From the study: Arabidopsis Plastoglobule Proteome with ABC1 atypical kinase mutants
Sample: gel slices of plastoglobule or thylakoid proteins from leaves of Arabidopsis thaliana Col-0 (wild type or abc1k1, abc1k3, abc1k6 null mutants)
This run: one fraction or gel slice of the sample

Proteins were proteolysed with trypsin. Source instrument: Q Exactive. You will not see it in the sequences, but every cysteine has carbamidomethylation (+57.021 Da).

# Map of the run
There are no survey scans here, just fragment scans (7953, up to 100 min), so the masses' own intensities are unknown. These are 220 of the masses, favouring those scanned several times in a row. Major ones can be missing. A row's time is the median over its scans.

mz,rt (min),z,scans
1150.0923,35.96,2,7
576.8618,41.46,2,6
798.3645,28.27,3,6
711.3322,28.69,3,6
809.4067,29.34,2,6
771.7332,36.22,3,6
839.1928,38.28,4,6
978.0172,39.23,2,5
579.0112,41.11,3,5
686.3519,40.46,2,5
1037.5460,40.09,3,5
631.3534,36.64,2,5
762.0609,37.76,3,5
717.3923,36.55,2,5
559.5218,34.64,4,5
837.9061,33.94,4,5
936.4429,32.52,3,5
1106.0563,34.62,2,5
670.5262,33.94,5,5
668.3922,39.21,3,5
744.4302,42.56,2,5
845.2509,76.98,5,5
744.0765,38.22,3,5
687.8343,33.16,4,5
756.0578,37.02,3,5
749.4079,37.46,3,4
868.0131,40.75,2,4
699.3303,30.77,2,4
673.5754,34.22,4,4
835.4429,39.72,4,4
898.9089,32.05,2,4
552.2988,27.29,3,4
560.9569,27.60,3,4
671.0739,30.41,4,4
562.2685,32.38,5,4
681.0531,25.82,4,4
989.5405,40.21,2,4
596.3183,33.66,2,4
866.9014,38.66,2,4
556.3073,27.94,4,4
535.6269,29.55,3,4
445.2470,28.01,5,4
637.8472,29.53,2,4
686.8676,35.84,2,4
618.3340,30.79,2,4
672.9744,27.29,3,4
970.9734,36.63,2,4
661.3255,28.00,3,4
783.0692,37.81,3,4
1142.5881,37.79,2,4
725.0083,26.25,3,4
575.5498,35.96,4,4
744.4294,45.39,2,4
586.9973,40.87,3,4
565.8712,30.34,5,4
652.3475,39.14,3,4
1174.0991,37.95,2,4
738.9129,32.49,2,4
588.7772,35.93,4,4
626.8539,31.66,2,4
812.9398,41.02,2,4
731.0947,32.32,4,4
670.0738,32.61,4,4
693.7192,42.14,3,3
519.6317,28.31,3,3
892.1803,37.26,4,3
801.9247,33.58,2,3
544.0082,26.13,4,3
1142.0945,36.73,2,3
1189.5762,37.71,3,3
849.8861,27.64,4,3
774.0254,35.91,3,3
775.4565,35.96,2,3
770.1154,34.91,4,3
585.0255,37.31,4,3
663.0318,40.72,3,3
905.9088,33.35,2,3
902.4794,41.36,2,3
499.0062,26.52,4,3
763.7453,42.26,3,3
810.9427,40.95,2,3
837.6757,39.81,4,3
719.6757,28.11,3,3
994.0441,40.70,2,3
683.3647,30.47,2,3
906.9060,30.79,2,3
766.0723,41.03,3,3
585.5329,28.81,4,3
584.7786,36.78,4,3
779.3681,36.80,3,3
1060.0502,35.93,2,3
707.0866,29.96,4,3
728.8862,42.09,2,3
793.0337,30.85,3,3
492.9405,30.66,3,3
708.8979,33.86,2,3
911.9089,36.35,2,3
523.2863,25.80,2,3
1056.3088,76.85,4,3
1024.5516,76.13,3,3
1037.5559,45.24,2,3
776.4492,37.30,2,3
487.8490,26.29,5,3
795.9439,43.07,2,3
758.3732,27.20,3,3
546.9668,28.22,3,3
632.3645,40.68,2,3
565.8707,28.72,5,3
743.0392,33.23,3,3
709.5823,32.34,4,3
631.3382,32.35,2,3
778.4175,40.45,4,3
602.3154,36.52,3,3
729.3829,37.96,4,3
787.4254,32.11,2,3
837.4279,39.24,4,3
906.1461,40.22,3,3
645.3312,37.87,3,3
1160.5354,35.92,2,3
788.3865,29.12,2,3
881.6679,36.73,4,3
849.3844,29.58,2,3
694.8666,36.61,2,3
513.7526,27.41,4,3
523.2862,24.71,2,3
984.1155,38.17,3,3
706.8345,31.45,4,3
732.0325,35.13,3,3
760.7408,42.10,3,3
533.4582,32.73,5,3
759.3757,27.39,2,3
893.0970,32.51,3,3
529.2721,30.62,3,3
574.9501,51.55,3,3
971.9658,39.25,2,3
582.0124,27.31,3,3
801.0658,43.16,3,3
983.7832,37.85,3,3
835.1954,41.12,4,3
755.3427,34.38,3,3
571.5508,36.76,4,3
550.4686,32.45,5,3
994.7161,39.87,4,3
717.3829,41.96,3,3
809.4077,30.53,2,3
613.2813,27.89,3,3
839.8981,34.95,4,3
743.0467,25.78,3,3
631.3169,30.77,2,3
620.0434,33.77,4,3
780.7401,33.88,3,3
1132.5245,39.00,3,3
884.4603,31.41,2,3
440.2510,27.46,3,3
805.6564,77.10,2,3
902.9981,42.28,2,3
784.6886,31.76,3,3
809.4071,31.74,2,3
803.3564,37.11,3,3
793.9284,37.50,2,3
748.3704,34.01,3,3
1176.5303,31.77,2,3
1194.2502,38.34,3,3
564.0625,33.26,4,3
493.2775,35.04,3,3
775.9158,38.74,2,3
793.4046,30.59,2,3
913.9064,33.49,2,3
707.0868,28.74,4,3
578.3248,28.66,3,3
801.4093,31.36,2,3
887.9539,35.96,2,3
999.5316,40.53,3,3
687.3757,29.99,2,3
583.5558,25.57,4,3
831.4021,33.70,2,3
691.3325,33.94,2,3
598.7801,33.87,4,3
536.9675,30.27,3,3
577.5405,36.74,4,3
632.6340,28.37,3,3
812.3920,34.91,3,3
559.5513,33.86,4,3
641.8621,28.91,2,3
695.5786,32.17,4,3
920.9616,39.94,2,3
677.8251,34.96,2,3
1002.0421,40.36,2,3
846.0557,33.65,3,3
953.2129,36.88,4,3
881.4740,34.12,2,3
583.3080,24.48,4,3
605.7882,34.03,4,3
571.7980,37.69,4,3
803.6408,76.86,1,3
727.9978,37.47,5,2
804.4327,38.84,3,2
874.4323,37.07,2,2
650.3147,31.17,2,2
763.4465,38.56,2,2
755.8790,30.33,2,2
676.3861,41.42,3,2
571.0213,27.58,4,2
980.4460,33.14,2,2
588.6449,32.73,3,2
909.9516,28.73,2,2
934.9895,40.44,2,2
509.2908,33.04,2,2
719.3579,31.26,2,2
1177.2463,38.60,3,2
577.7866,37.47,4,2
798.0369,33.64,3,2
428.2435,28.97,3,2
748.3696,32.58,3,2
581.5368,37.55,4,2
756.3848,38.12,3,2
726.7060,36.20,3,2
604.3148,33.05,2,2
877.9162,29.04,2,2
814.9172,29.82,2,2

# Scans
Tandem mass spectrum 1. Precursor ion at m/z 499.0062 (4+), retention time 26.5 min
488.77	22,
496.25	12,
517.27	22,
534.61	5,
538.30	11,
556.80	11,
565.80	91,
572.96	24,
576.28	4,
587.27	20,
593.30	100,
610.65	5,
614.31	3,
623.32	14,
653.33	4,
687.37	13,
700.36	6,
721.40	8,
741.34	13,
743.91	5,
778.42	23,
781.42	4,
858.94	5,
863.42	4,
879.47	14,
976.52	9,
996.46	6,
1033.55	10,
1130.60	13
What it could be:
  YIDDLKDPGPTGKPYSAR	very high, 99%
Peak annotations: 488.77 y9++ | 496.25 y4 | 517.27 y10++ | 534.61 y15+++ | 538.30 int(PGPTGK) | 556.80 y11-H2O++ | 565.80 y11++ | 572.96 y16+++ | 576.28 y5-NH3 | 593.30 y5 | 610.65 y17+++ | 614.31 y12-H2O++ | 623.32 y12++ | 687.37 y13++ | 721.40 y6 | 743.91 y14++ | 778.42 y7 | 858.94 y16++ | 863.42 b7 | 879.47 y8 | 976.52 y9 | 1033.55 y10 | 1130.60 y11

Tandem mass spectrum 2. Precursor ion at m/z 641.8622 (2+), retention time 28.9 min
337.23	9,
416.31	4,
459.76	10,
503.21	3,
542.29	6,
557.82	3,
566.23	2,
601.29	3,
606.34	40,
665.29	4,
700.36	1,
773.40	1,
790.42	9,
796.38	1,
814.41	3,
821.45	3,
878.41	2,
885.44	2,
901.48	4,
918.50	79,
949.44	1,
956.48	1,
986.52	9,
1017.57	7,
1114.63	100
What it could be:
  APPVPFEEIRK	very high, 99%
Peak annotations: 416.31 y3 | 459.76 y7++ | 503.21 int(PFEE) | 557.82 y9++ | 606.34 y10++ | 821.45 y6 | 901.48 y7-NH3 | 918.50 y7 | 1017.57 y8 | 1114.63 y9

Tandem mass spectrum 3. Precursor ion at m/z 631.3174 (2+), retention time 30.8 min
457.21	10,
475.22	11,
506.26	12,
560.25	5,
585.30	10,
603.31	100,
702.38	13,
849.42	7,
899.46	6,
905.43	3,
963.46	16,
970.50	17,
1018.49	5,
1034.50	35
What it could be:
  NIANM(+15.99)VPPFDK	very high, 99%
Peak annotations: 457.21 int(PPFD) | 506.26 y4 | 560.25 b5 | 585.30 y5-H2O | 603.31 y5 | 702.38 y6 | 849.42 y7 | 899.46 y8-CH4SO | 963.46 y8 | 970.50 y9-CH4SO | 1034.50 y9

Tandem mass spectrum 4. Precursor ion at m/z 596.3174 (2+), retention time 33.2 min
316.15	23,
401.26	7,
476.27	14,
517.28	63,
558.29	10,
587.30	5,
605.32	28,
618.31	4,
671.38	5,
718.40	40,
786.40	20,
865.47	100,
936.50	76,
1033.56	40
What it could be:
  SAPAFIELDTK	very high, 99%
Peak annotations: 476.27 y4 | 517.28 y9++ | 558.29 int(PAFIE) | 587.30 parent-H2O++ | 605.32 y5 | 671.38 int(PAFIEL) | 718.40 y6 | 865.47 y7 | 936.50 y8 | 1033.56 y9

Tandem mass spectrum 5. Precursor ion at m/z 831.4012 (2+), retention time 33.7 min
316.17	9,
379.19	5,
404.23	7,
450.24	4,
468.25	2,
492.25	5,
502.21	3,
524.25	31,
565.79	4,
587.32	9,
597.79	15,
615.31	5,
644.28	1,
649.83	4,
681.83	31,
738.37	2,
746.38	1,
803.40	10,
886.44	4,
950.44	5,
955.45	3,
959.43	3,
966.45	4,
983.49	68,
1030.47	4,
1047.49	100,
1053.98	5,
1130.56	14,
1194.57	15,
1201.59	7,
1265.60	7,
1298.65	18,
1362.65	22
What it could be:
  EGLPAFPM(+15.99)GNIDQTR	very high, 99%
Peak annotations: 379.19 b4-H2O | 404.23 y3 | 450.24 b5-H2O | 468.25 b5 | 492.25 y9-CH4SO++ | 524.25 y9++ | 565.79 y10-CH4SO++ | 587.32 a6 | 597.79 y10++ | 615.31 b6 | 644.28 int(PM(+15.99)GNID) | 649.83 y12-CH4SO++ | 681.83 y12++ | 738.37 y13++ | 746.38 y6 | 803.40 y7 | 886.44 y8-CH4SO | 950.44 y8 | 983.49 y9-CH4SO | 1030.47 b10 | 1047.49 y9 | 1130.56 y10-CH4SO | 1194.57 y10 | 1201.59 y11-CH4SO | 1265.60 y11 | 1298.65 y12-CH4SO | 1362.65 y12

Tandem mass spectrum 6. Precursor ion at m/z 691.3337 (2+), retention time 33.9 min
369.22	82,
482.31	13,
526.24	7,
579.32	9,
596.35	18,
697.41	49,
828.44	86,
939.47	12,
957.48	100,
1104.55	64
What it could be:
  GGYFEMTNLPPR	low, 50%
  GGYFEMTNIPPR	low, 50%
Peak annotations, assuming the first: 369.22 y3 | 482.31 y4 | 596.35 y5 | 697.41 y6 | 828.44 y7 | 939.47 y8-H2O | 957.48 y8 | 1104.55 y9

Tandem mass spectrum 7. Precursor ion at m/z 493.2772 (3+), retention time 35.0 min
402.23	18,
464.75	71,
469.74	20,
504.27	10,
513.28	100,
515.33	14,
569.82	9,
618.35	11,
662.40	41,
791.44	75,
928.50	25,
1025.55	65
What it could be:
  EIPLPHEFILNR	very high, 99%
Peak annotations: 464.75 y7++ | 504.27 y8-H2O++ | 513.28 y8++ | 515.33 y4 | 569.82 y9++ | 618.35 y10++ | 662.40 y5 | 791.44 y6 | 928.50 y7 | 1025.55 y8

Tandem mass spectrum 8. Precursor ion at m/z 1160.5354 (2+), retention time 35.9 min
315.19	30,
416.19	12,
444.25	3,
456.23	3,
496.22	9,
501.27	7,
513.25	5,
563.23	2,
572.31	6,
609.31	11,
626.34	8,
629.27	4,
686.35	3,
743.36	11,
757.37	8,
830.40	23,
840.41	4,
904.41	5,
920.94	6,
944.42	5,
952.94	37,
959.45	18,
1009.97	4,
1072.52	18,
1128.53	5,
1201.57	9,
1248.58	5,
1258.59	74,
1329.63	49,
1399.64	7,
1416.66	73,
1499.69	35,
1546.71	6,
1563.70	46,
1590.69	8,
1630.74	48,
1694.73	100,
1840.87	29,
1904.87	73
What it could be:
  MGINPIMM(+15.99)SAGELESGNAGEPAK	very high, 99%
Peak annotations: 416.19 b4 | 444.25 y4 | 456.23 int(NPIM) | 496.22 b5-NH3 | 501.27 y5 | 513.25 b5 | 572.31 y6 | 609.31 b6-NH3 | 626.34 b6 | 686.35 y7 | 743.36 y8 | 757.37 b7 | 830.40 y9 | 840.41 b8-CH4SO | 904.41 b8 | 920.94 y19-CH4SO++ | 944.42 y19-NH3++ | 952.94 y19++ | 959.45 y10 | 1009.97 y20++ | 1072.52 y11 | 1201.57 y12 | 1258.59 y13 | 1329.63 y14 | 1399.64 y15-NH3 | 1416.66 y15 | 1499.69 y16-CH4SO | 1563.70 y16 | 1630.74 y17-CH4SO | 1694.73 y17 | 1904.87 y19

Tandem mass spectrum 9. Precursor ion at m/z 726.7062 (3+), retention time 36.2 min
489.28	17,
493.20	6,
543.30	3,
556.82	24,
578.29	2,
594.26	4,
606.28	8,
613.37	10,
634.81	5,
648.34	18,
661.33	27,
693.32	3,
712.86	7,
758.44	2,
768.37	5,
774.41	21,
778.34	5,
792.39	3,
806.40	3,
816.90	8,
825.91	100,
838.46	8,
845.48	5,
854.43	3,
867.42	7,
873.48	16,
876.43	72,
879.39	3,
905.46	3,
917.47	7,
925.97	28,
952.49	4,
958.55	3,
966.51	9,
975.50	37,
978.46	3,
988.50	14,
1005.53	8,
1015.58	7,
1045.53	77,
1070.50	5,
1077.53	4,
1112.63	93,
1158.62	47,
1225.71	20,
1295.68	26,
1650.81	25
What it could be:
  VEVVTPEEHLGDVIGDLNSR	very high, 99%
Peak annotations: 489.28 y4 | 493.20 int(PEEH) | 606.28 int(PEEHL) | 648.34 y12++ | 661.33 y6 | 712.86 y13++ | 768.37 y14-H2O++ | 774.41 y7 | 816.90 y15-H2O++ | 825.91 y15++ | 867.42 y16-H2O++ | 873.48 y8 | 876.43 y16++ | 925.97 y17++ | 966.51 y18-H2O++ | 975.50 y18++ | 988.50 y9 | 1045.53 y10 | 1158.62 y11 | 1295.68 y12 | 1650.81 y15

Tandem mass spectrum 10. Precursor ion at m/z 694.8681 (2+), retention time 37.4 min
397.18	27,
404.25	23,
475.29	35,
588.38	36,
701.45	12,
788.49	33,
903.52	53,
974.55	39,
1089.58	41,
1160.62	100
What it could be:
  EVADADSLIASLGK	very high, 99%
Peak annotations: 404.25 y4 | 475.29 y5 | 588.38 y6 | 701.45 y7 | 788.49 y8 | 903.52 y9 | 974.55 y10 | 1089.58 y11 | 1160.62 y12

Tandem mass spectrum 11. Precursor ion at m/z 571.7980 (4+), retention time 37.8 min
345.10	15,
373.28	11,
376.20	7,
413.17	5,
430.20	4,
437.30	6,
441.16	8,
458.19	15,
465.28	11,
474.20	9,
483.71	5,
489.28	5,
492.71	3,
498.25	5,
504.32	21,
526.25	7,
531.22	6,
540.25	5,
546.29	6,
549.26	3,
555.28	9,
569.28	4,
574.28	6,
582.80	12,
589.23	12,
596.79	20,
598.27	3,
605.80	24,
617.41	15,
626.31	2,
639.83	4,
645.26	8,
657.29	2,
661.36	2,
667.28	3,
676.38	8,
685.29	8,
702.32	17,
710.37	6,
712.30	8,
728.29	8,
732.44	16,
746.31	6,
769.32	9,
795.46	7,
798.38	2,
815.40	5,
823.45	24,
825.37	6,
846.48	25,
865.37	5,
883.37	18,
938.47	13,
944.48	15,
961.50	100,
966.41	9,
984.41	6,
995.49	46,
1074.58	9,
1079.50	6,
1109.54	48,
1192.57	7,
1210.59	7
What it could be:
  IITHPNFN(+0.98)GNTLDNDIMLIK	very high, 98%
Peak annotations: 373.28 y3 | 458.19 int(LDND) | 465.28 b4 | 474.20 int(PNFN(+0.98)) | 498.25 b9++ | 504.32 y4 | 531.22 int(PNFN(+0.98)G) | 555.28 b10++ | 596.79 b11-H2O++ | 605.80 b11++ | 617.41 y5 | 645.26 int(PNFN(+0.98)GN) | 676.38 b6 | 732.44 y6 | 795.46 a7 | 823.45 b7 | 825.37 b15-H2O++ | 846.48 y7 | 938.47 b8 | 944.48 y8-NH3 | 961.50 y8 | 995.49 b9 | 1074.58 y9 | 1109.54 b10 | 1192.57 b11-H2O | 1210.59 b11

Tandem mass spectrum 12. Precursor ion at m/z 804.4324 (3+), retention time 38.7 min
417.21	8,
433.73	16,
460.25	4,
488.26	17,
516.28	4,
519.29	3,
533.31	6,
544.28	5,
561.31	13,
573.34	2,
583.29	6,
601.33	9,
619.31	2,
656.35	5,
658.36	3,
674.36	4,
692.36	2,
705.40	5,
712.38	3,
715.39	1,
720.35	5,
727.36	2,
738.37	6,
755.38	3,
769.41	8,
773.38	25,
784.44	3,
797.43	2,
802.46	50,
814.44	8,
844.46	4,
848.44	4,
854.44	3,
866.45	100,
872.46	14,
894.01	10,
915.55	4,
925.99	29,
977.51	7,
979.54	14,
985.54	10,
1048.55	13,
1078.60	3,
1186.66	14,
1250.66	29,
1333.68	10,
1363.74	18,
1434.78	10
What it could be:
  FLSNVPGVYAIGDVIPGPM(+15.99)LAHK	very high, 99%
Peak annotations: 433.73 y8++ | 533.31 a5 | 544.28 b5-NH3 | 561.31 b5 | 583.29 int(PGPM(+15.99)LA) | 658.36 b6 | 705.40 y7-CH4SO | 712.38 y6 | 715.39 b7 | 769.41 y7 | 797.43 b8-NH3 | 802.46 y8-CH4SO | 866.45 y8 | 915.55 y9-CH4SO | 925.99 y18++ | 977.51 b9 | 979.54 y9 | 1048.55 b10 | 1078.60 y10 | 1186.66 y12-CH4SO | 1250.66 y12 | 1333.68 b13 | 1363.74 y13 | 1434.78 y14

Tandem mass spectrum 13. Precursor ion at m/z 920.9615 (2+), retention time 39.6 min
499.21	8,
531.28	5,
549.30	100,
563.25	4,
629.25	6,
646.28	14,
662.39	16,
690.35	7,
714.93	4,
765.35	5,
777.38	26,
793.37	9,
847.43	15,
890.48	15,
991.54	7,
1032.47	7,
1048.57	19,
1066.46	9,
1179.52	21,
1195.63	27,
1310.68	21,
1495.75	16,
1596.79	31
What it could be:
  FPTANDFGSEIIPFSAK	very high, 99%
Peak annotations: 549.30 y5 | 629.25 b6-NH3 | 646.28 b6 | 662.39 y6 | 847.43 y16++ | 991.54 y9 | 1048.57 y10 | 1066.46 b10 | 1179.52 b11 | 1195.63 y11 | 1310.68 y12 | 1495.75 y14 | 1596.79 y15

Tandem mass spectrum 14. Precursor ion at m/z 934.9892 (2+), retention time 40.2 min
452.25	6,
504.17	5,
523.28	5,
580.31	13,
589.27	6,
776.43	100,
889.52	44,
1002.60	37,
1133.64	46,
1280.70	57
What it could be:
  LAM(+15.99)QEFMILPVGAASFK	very high, 99%
Peak annotations: 452.25 y4 | 523.28 y5 | 580.31 y6 | 589.27 b5 | 776.43 y8 | 889.52 y9 | 1002.60 y10 | 1133.64 y11 | 1280.70 y12

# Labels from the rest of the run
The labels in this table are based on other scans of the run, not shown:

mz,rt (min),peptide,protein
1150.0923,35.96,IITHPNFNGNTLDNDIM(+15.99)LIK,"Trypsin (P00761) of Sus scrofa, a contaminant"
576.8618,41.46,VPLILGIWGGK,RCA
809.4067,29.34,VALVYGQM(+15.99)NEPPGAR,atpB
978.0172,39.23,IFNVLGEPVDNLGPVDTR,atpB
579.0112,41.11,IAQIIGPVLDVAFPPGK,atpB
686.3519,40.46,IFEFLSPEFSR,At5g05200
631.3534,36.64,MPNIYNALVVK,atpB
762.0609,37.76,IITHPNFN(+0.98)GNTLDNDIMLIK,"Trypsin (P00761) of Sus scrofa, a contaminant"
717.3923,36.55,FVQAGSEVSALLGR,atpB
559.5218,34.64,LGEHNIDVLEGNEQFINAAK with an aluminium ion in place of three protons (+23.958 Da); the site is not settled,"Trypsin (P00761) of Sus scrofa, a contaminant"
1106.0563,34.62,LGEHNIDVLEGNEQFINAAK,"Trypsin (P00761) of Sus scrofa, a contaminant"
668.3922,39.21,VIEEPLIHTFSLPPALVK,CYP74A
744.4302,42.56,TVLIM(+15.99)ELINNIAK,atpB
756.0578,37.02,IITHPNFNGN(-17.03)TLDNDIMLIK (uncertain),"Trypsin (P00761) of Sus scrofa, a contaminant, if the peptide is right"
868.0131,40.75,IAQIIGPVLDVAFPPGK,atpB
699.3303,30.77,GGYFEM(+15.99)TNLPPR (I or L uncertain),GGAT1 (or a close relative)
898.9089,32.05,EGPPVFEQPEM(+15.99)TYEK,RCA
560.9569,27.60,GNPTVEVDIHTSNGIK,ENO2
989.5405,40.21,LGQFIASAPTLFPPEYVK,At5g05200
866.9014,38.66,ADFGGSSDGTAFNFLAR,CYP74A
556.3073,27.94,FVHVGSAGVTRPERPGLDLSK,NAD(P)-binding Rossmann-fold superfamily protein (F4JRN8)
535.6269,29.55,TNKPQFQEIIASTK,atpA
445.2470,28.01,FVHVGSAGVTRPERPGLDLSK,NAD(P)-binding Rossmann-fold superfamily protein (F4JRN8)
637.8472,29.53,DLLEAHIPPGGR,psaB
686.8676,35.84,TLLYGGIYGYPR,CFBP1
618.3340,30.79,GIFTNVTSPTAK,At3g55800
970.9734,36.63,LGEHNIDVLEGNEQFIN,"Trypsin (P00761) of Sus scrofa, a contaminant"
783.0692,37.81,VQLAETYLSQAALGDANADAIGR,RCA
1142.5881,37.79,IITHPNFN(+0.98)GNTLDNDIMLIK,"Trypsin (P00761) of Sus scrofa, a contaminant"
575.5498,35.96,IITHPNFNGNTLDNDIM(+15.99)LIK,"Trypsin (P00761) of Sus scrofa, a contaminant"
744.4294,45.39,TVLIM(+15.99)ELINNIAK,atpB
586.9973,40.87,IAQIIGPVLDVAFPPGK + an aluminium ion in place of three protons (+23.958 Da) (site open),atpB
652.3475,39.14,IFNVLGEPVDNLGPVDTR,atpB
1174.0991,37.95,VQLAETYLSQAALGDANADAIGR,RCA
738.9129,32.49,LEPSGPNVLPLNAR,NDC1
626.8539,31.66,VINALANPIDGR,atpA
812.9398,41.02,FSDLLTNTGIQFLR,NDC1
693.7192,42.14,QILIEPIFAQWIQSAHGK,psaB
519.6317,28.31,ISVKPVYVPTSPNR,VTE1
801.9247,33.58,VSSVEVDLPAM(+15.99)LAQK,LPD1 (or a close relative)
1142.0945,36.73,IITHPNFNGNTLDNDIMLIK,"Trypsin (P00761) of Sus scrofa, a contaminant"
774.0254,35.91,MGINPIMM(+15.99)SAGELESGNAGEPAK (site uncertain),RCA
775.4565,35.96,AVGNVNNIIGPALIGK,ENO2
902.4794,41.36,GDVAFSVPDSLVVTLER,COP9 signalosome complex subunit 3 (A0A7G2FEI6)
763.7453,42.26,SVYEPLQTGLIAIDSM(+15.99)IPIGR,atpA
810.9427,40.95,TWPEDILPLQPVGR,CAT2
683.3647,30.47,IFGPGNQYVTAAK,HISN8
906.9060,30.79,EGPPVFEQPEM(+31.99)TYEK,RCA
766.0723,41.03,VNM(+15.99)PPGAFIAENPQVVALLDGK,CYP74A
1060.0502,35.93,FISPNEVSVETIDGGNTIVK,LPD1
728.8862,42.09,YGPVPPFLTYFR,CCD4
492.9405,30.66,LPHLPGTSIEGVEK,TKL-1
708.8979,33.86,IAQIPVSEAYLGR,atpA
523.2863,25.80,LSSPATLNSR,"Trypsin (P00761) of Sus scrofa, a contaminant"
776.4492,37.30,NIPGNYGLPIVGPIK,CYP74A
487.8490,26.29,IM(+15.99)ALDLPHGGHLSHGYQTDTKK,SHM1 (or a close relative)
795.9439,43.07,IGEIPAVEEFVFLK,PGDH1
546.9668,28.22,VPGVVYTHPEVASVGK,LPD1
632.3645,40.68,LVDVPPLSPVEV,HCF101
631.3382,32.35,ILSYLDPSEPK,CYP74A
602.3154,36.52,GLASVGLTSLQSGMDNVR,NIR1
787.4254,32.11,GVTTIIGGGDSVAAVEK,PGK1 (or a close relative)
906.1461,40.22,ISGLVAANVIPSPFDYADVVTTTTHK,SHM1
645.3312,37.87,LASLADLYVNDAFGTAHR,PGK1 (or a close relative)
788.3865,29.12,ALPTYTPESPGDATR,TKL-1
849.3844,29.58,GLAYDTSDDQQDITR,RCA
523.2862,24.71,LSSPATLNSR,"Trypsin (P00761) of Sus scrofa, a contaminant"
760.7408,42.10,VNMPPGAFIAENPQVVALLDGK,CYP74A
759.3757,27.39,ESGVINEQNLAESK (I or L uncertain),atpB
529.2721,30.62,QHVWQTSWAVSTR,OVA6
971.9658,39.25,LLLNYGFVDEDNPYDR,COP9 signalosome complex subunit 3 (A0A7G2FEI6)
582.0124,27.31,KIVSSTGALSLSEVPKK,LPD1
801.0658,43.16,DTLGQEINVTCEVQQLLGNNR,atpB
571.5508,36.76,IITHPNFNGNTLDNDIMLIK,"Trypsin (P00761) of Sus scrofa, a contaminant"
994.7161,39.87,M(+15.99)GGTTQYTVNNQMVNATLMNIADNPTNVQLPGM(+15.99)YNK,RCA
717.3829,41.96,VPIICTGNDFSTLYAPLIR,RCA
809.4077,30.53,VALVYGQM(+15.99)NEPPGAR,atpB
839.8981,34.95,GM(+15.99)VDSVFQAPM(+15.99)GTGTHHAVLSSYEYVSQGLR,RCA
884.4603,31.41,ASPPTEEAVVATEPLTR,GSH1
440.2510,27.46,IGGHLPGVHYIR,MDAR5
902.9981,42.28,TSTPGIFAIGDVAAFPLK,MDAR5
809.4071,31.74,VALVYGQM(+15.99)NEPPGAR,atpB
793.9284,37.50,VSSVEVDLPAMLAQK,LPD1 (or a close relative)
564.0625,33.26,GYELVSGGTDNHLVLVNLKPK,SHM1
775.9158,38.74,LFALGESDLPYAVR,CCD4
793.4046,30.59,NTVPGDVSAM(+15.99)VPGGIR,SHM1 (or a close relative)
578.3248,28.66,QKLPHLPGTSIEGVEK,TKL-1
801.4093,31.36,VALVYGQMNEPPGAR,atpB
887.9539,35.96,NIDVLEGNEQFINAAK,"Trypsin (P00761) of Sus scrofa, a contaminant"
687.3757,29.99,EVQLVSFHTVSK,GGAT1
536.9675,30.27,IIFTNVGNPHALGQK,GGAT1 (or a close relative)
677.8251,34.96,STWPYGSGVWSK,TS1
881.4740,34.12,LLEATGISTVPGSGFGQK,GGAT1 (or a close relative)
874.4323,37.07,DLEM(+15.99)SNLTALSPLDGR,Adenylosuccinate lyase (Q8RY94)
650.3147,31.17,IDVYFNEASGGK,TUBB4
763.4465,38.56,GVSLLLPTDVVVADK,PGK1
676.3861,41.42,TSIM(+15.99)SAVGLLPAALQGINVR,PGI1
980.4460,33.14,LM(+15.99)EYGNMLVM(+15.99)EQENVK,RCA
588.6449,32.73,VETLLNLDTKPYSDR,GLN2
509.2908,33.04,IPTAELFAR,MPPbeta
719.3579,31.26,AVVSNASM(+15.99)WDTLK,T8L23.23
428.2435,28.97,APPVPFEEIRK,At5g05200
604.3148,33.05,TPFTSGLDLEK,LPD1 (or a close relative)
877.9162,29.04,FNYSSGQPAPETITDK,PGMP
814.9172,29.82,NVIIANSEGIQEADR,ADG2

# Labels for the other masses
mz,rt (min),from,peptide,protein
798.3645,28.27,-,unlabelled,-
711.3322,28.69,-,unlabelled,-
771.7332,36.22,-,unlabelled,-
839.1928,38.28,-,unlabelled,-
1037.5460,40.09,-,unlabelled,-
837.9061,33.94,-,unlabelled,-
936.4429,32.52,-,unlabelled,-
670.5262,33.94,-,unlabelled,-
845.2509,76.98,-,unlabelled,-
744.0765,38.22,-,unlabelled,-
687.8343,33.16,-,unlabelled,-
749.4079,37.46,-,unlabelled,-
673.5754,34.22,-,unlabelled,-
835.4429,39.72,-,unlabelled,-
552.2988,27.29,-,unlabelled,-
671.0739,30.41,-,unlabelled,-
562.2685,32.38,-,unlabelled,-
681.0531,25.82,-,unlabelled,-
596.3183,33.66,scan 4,SAPAFIELDTK,atpB
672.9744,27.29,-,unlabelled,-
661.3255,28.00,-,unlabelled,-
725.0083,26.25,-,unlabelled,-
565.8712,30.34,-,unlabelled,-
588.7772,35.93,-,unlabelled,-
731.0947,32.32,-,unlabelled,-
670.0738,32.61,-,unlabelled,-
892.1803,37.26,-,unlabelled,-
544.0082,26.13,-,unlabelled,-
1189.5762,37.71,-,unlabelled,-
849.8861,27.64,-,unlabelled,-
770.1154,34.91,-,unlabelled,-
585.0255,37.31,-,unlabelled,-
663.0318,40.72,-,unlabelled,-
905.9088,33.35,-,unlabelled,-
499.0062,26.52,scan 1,YIDDLKDPGPTGKPYSAR,CFBP1
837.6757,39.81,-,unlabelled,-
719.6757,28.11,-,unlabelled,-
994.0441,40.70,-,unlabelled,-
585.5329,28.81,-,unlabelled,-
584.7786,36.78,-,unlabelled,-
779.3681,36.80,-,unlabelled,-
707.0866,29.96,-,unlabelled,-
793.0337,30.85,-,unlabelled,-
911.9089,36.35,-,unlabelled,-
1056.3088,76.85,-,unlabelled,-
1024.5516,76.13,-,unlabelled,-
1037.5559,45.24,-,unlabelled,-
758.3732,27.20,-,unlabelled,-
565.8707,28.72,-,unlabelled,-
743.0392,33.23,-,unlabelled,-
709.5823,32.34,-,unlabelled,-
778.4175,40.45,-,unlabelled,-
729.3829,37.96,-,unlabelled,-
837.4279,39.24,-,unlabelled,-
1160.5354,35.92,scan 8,MGINPIMM(+15.99)SAGELESGNAGEPAK,RCA
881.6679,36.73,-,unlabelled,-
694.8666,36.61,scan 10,EVADADSLIASLGK,MDAR5
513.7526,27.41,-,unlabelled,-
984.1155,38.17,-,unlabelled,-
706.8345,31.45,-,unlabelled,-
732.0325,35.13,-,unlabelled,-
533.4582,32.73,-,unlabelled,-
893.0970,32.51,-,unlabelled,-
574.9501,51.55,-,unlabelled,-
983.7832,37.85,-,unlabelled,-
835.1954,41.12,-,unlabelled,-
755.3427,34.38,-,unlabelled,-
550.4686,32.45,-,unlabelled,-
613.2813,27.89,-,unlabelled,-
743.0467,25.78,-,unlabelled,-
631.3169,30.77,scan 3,NIANM(+15.99)VPPFDK,BCA1 (or a close relative)
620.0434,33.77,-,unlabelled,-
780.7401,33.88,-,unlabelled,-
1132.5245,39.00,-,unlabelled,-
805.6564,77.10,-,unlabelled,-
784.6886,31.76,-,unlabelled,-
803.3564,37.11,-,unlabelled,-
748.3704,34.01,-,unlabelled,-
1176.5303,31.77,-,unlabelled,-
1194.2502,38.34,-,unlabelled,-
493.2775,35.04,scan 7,EIPLPHEFILNR,psaA
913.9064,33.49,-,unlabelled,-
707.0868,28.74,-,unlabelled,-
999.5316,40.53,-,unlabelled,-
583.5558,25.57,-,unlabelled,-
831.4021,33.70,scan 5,EGLPAFPM(+15.99)GNIDQTR,At3g58610
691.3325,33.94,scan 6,GGYFEMTNLPPR (I or L uncertain),GGAT1 (or a close relative)
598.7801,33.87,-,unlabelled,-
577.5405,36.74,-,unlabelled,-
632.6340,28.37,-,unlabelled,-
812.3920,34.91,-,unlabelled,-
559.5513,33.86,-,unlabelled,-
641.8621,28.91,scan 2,APPVPFEEIRK,At5g05200
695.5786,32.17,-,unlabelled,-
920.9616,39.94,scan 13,FPTANDFGSEIIPFSAK,ADG2
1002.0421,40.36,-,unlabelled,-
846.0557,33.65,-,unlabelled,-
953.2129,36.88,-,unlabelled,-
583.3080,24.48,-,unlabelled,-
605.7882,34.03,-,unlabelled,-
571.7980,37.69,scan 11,IITHPNFN(+0.98)GNTLDNDIMLIK,"Trypsin (P00761) of Sus scrofa, a contaminant"
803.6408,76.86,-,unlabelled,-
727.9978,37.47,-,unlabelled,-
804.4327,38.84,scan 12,FLSNVPGVYAIGDVIPGPM(+15.99)LAHK,LPD1
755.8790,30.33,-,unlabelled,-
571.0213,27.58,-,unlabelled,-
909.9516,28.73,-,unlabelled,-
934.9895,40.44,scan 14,LAM(+15.99)QEFMILPVGAASFK,ENO2
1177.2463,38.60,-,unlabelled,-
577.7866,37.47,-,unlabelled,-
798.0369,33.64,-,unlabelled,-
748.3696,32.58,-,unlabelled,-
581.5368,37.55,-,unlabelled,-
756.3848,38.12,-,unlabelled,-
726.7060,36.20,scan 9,VEVVTPEEHLGDVIGDLNSR,CPEFG

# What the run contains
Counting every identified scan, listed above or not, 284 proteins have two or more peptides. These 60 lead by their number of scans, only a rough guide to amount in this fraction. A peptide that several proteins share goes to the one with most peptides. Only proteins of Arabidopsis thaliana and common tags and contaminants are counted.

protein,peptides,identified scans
"Trypsin (P00761, Sus scrofa), a common contaminant",27,324
"ATP synthase subunit beta, chloroplastic (atpB, P19366)",22,121
"Ribulose bisphosphate carboxylase/oxygenase activase, chloroplastic (RCA, P10896)",20,111
"Glutamate--glyoxylate aminotransferase 1 (GGAT1, Q9LR30)",25,76
"Serine hydroxymethyltransferase 1, mitochondrial (SHM1, Q9SZJ5)",22,70
"Dihydrolipoyl dehydrogenase 1, mitochondrial (LPD1, Q9M5K3)",19,67
"Uncharacterized aarF domain-containing protein kinase At5g05200, chloroplastic (At5g05200, Q9ASX5)",19,57
"Allene oxide synthase, chloroplastic (CYP74A, Q96242)",19,57
"Ketol-acid reductoisomerase, chloroplastic (At3g58610, Q05758)",15,44
"ATP synthase subunit alpha, chloroplastic (atpA, P56757)",14,44
"Phosphoglycerate kinase 1, chloroplastic (PGK1, Q9LD57)",19,41
"Probable carotenoid cleavage dioxygenase 4, chloroplastic (CCD4, O49675)",16,41
"Transketolase-1, chloroplastic (TKL-1, Q8RWV0)",17,36
"Fructose-1,6-bisphosphatase 1, chloroplastic (CFBP1, P25851)",15,35
"NAD(P)-binding Rossmann-fold superfamily protein (At4g18810, F4JRN8)",19,33
"COP9 signalosome complex subunit 3 (AT9943_LOCUS19111, A0A7G2FEI6)",14,33
"Alternative NAD(P)H-ubiquinone oxidoreductase C1, chloroplastic/mitochondrial (NDC1, Q8GXR9)",13,33
"Glutamate--cysteine ligase, chloroplastic (GSH1, P46309)",12,33
"Monodehydroascorbate reductase, chloroplastic/mitochondrial (MDAR5, P92947)",16,32
"Trigger factor-like protein TIG, Chloroplastic (TIG, Q8S9L5)",19,28
"Glucose-1-phosphate adenylyltransferase large subunit 1, chloroplastic (ADG2, P55229)",16,28
"Threonine synthase 1, chloroplastic (TS1, Q9S7B5)",15,28
"Ferredoxin--nitrite reductase, chloroplastic (NIR1, Q39161)",13,28
"Catalase-3 (CAT3, Q42547)",13,27
"Bifunctional enolase 2/transcriptional activator (ENO2, P25696)",10,27
"Glucose-6-phosphate isomerase 1, chloroplastic (PGI1, Q8H103)",10,25
"Tocopherol cyclase, chloroplastic (VTE1, Q94FY7)",13,24
"3-isopropylmalate dehydratase large subunit, chloroplastic (IIL1, Q94AR8)",13,24
"Phosphoglucomutase, chloroplastic (PGMP, Q9SCY0)",14,23
"Glutathione reductase, chloroplastic (EMB2360, P42770)",12,23
"Imidazole glycerol phosphate synthase hisHF, chloroplastic (HISN4, Q9SZ30)",12,23
"3-phosphoshikimate 1-carboxyvinyltransferase, chloroplastic (At2g45300, P05466)",15,21
"6-phosphogluconate dehydrogenase, decarboxylating 3, chloroplastic (PGD3, Q9FFR3)",13,21
"Heat shock 70 kDa protein 6, chloroplastic (HSP70-6, Q9STW6)",14,19
"ATP synthase subunit beta-1, mitochondrial (At5g08670, P83483) (or a close relative)",13,19
"Fe-S cluster assembly factor HCF101, chloroplastic (HCF101, Q6STH5)",15,18
"Protein PLASTID TRANSCRIPTIONALLY ACTIVE 16, chloroplastic (PTAC16, Q9STF2)",14,18
"Photosystem I P700 chlorophyll a apoprotein A2 (psaB, P56767)",8,18
"Adenylosuccinate lyase (At4g18440, Q8RY94)",7,18
"Elongation factor G, chloroplastic (CPEFG, Q9SI75)",13,17
"Beta-amylase 2, chloroplastic (BAM2, O65258)",11,17
"Granule-bound starch synthase 1, chloroplastic/amyloplastic (GBSS1, Q9MAQ0)",12,16
"Protoporphyrinogen oxidase 1, chloroplastic (PPOX1, P55826)",10,16
"D-3-phosphoglycerate dehydrogenase 1, chloroplastic (PGDH1, O49485)",9,16
"UTP--glucose-1-phosphate uridylyltransferase 2 (UGP2, Q9M9P3)",12,15
"Gamma-aminobutyrate transaminase POP2, mitochondrial (POP2, Q94CE5)",11,15
"Beta-amylase 5 (BAM5, P25853)",9,15
"Cystathionine gamma-synthase 1, chloroplastic (CGS1, P55217)",8,15
"Dihydrolipoyl dehydrogenase 2, mitochondrial (LPD2, Q9M5K2)",9,14
"Calreticulin-2 (CRT2, Q38858)",9,14
"Beta carbonic anhydrase 1, chloroplastic (BCA1, P27140)",9,14
"Methylthioalkylmalate synthase 1, chloroplastic (MAM1, Q9FG67)",8,14
"Phosphoribosylamine--glycine ligase, chloroplastic (PUR2, P52420)",7,14
"Chaperone protein ClpC1, chloroplastic (CLPC1, Q9FI56)",12,13
"Biotin carboxylase, chloroplastic (CAC2, O04983)",10,13
"V-type proton ATPase subunit B3 (VHA-B3, Q8W4E2) (or a close relative)",10,13
"Selenium-binding protein 2 (SBP2, Q93WN0)",10,13
"Proline--tRNA ligase, chloroplastic/mitochondrial (OVA6, Q9FYR6)",10,13
"3-oxoacyl-[acyl-carrier-protein] synthase I, chloroplastic (KAS1, P52410)",9,13
"Glucose-1-phosphate adenylyltransferase small subunit, chloroplastic (APS1, P55228)",8,13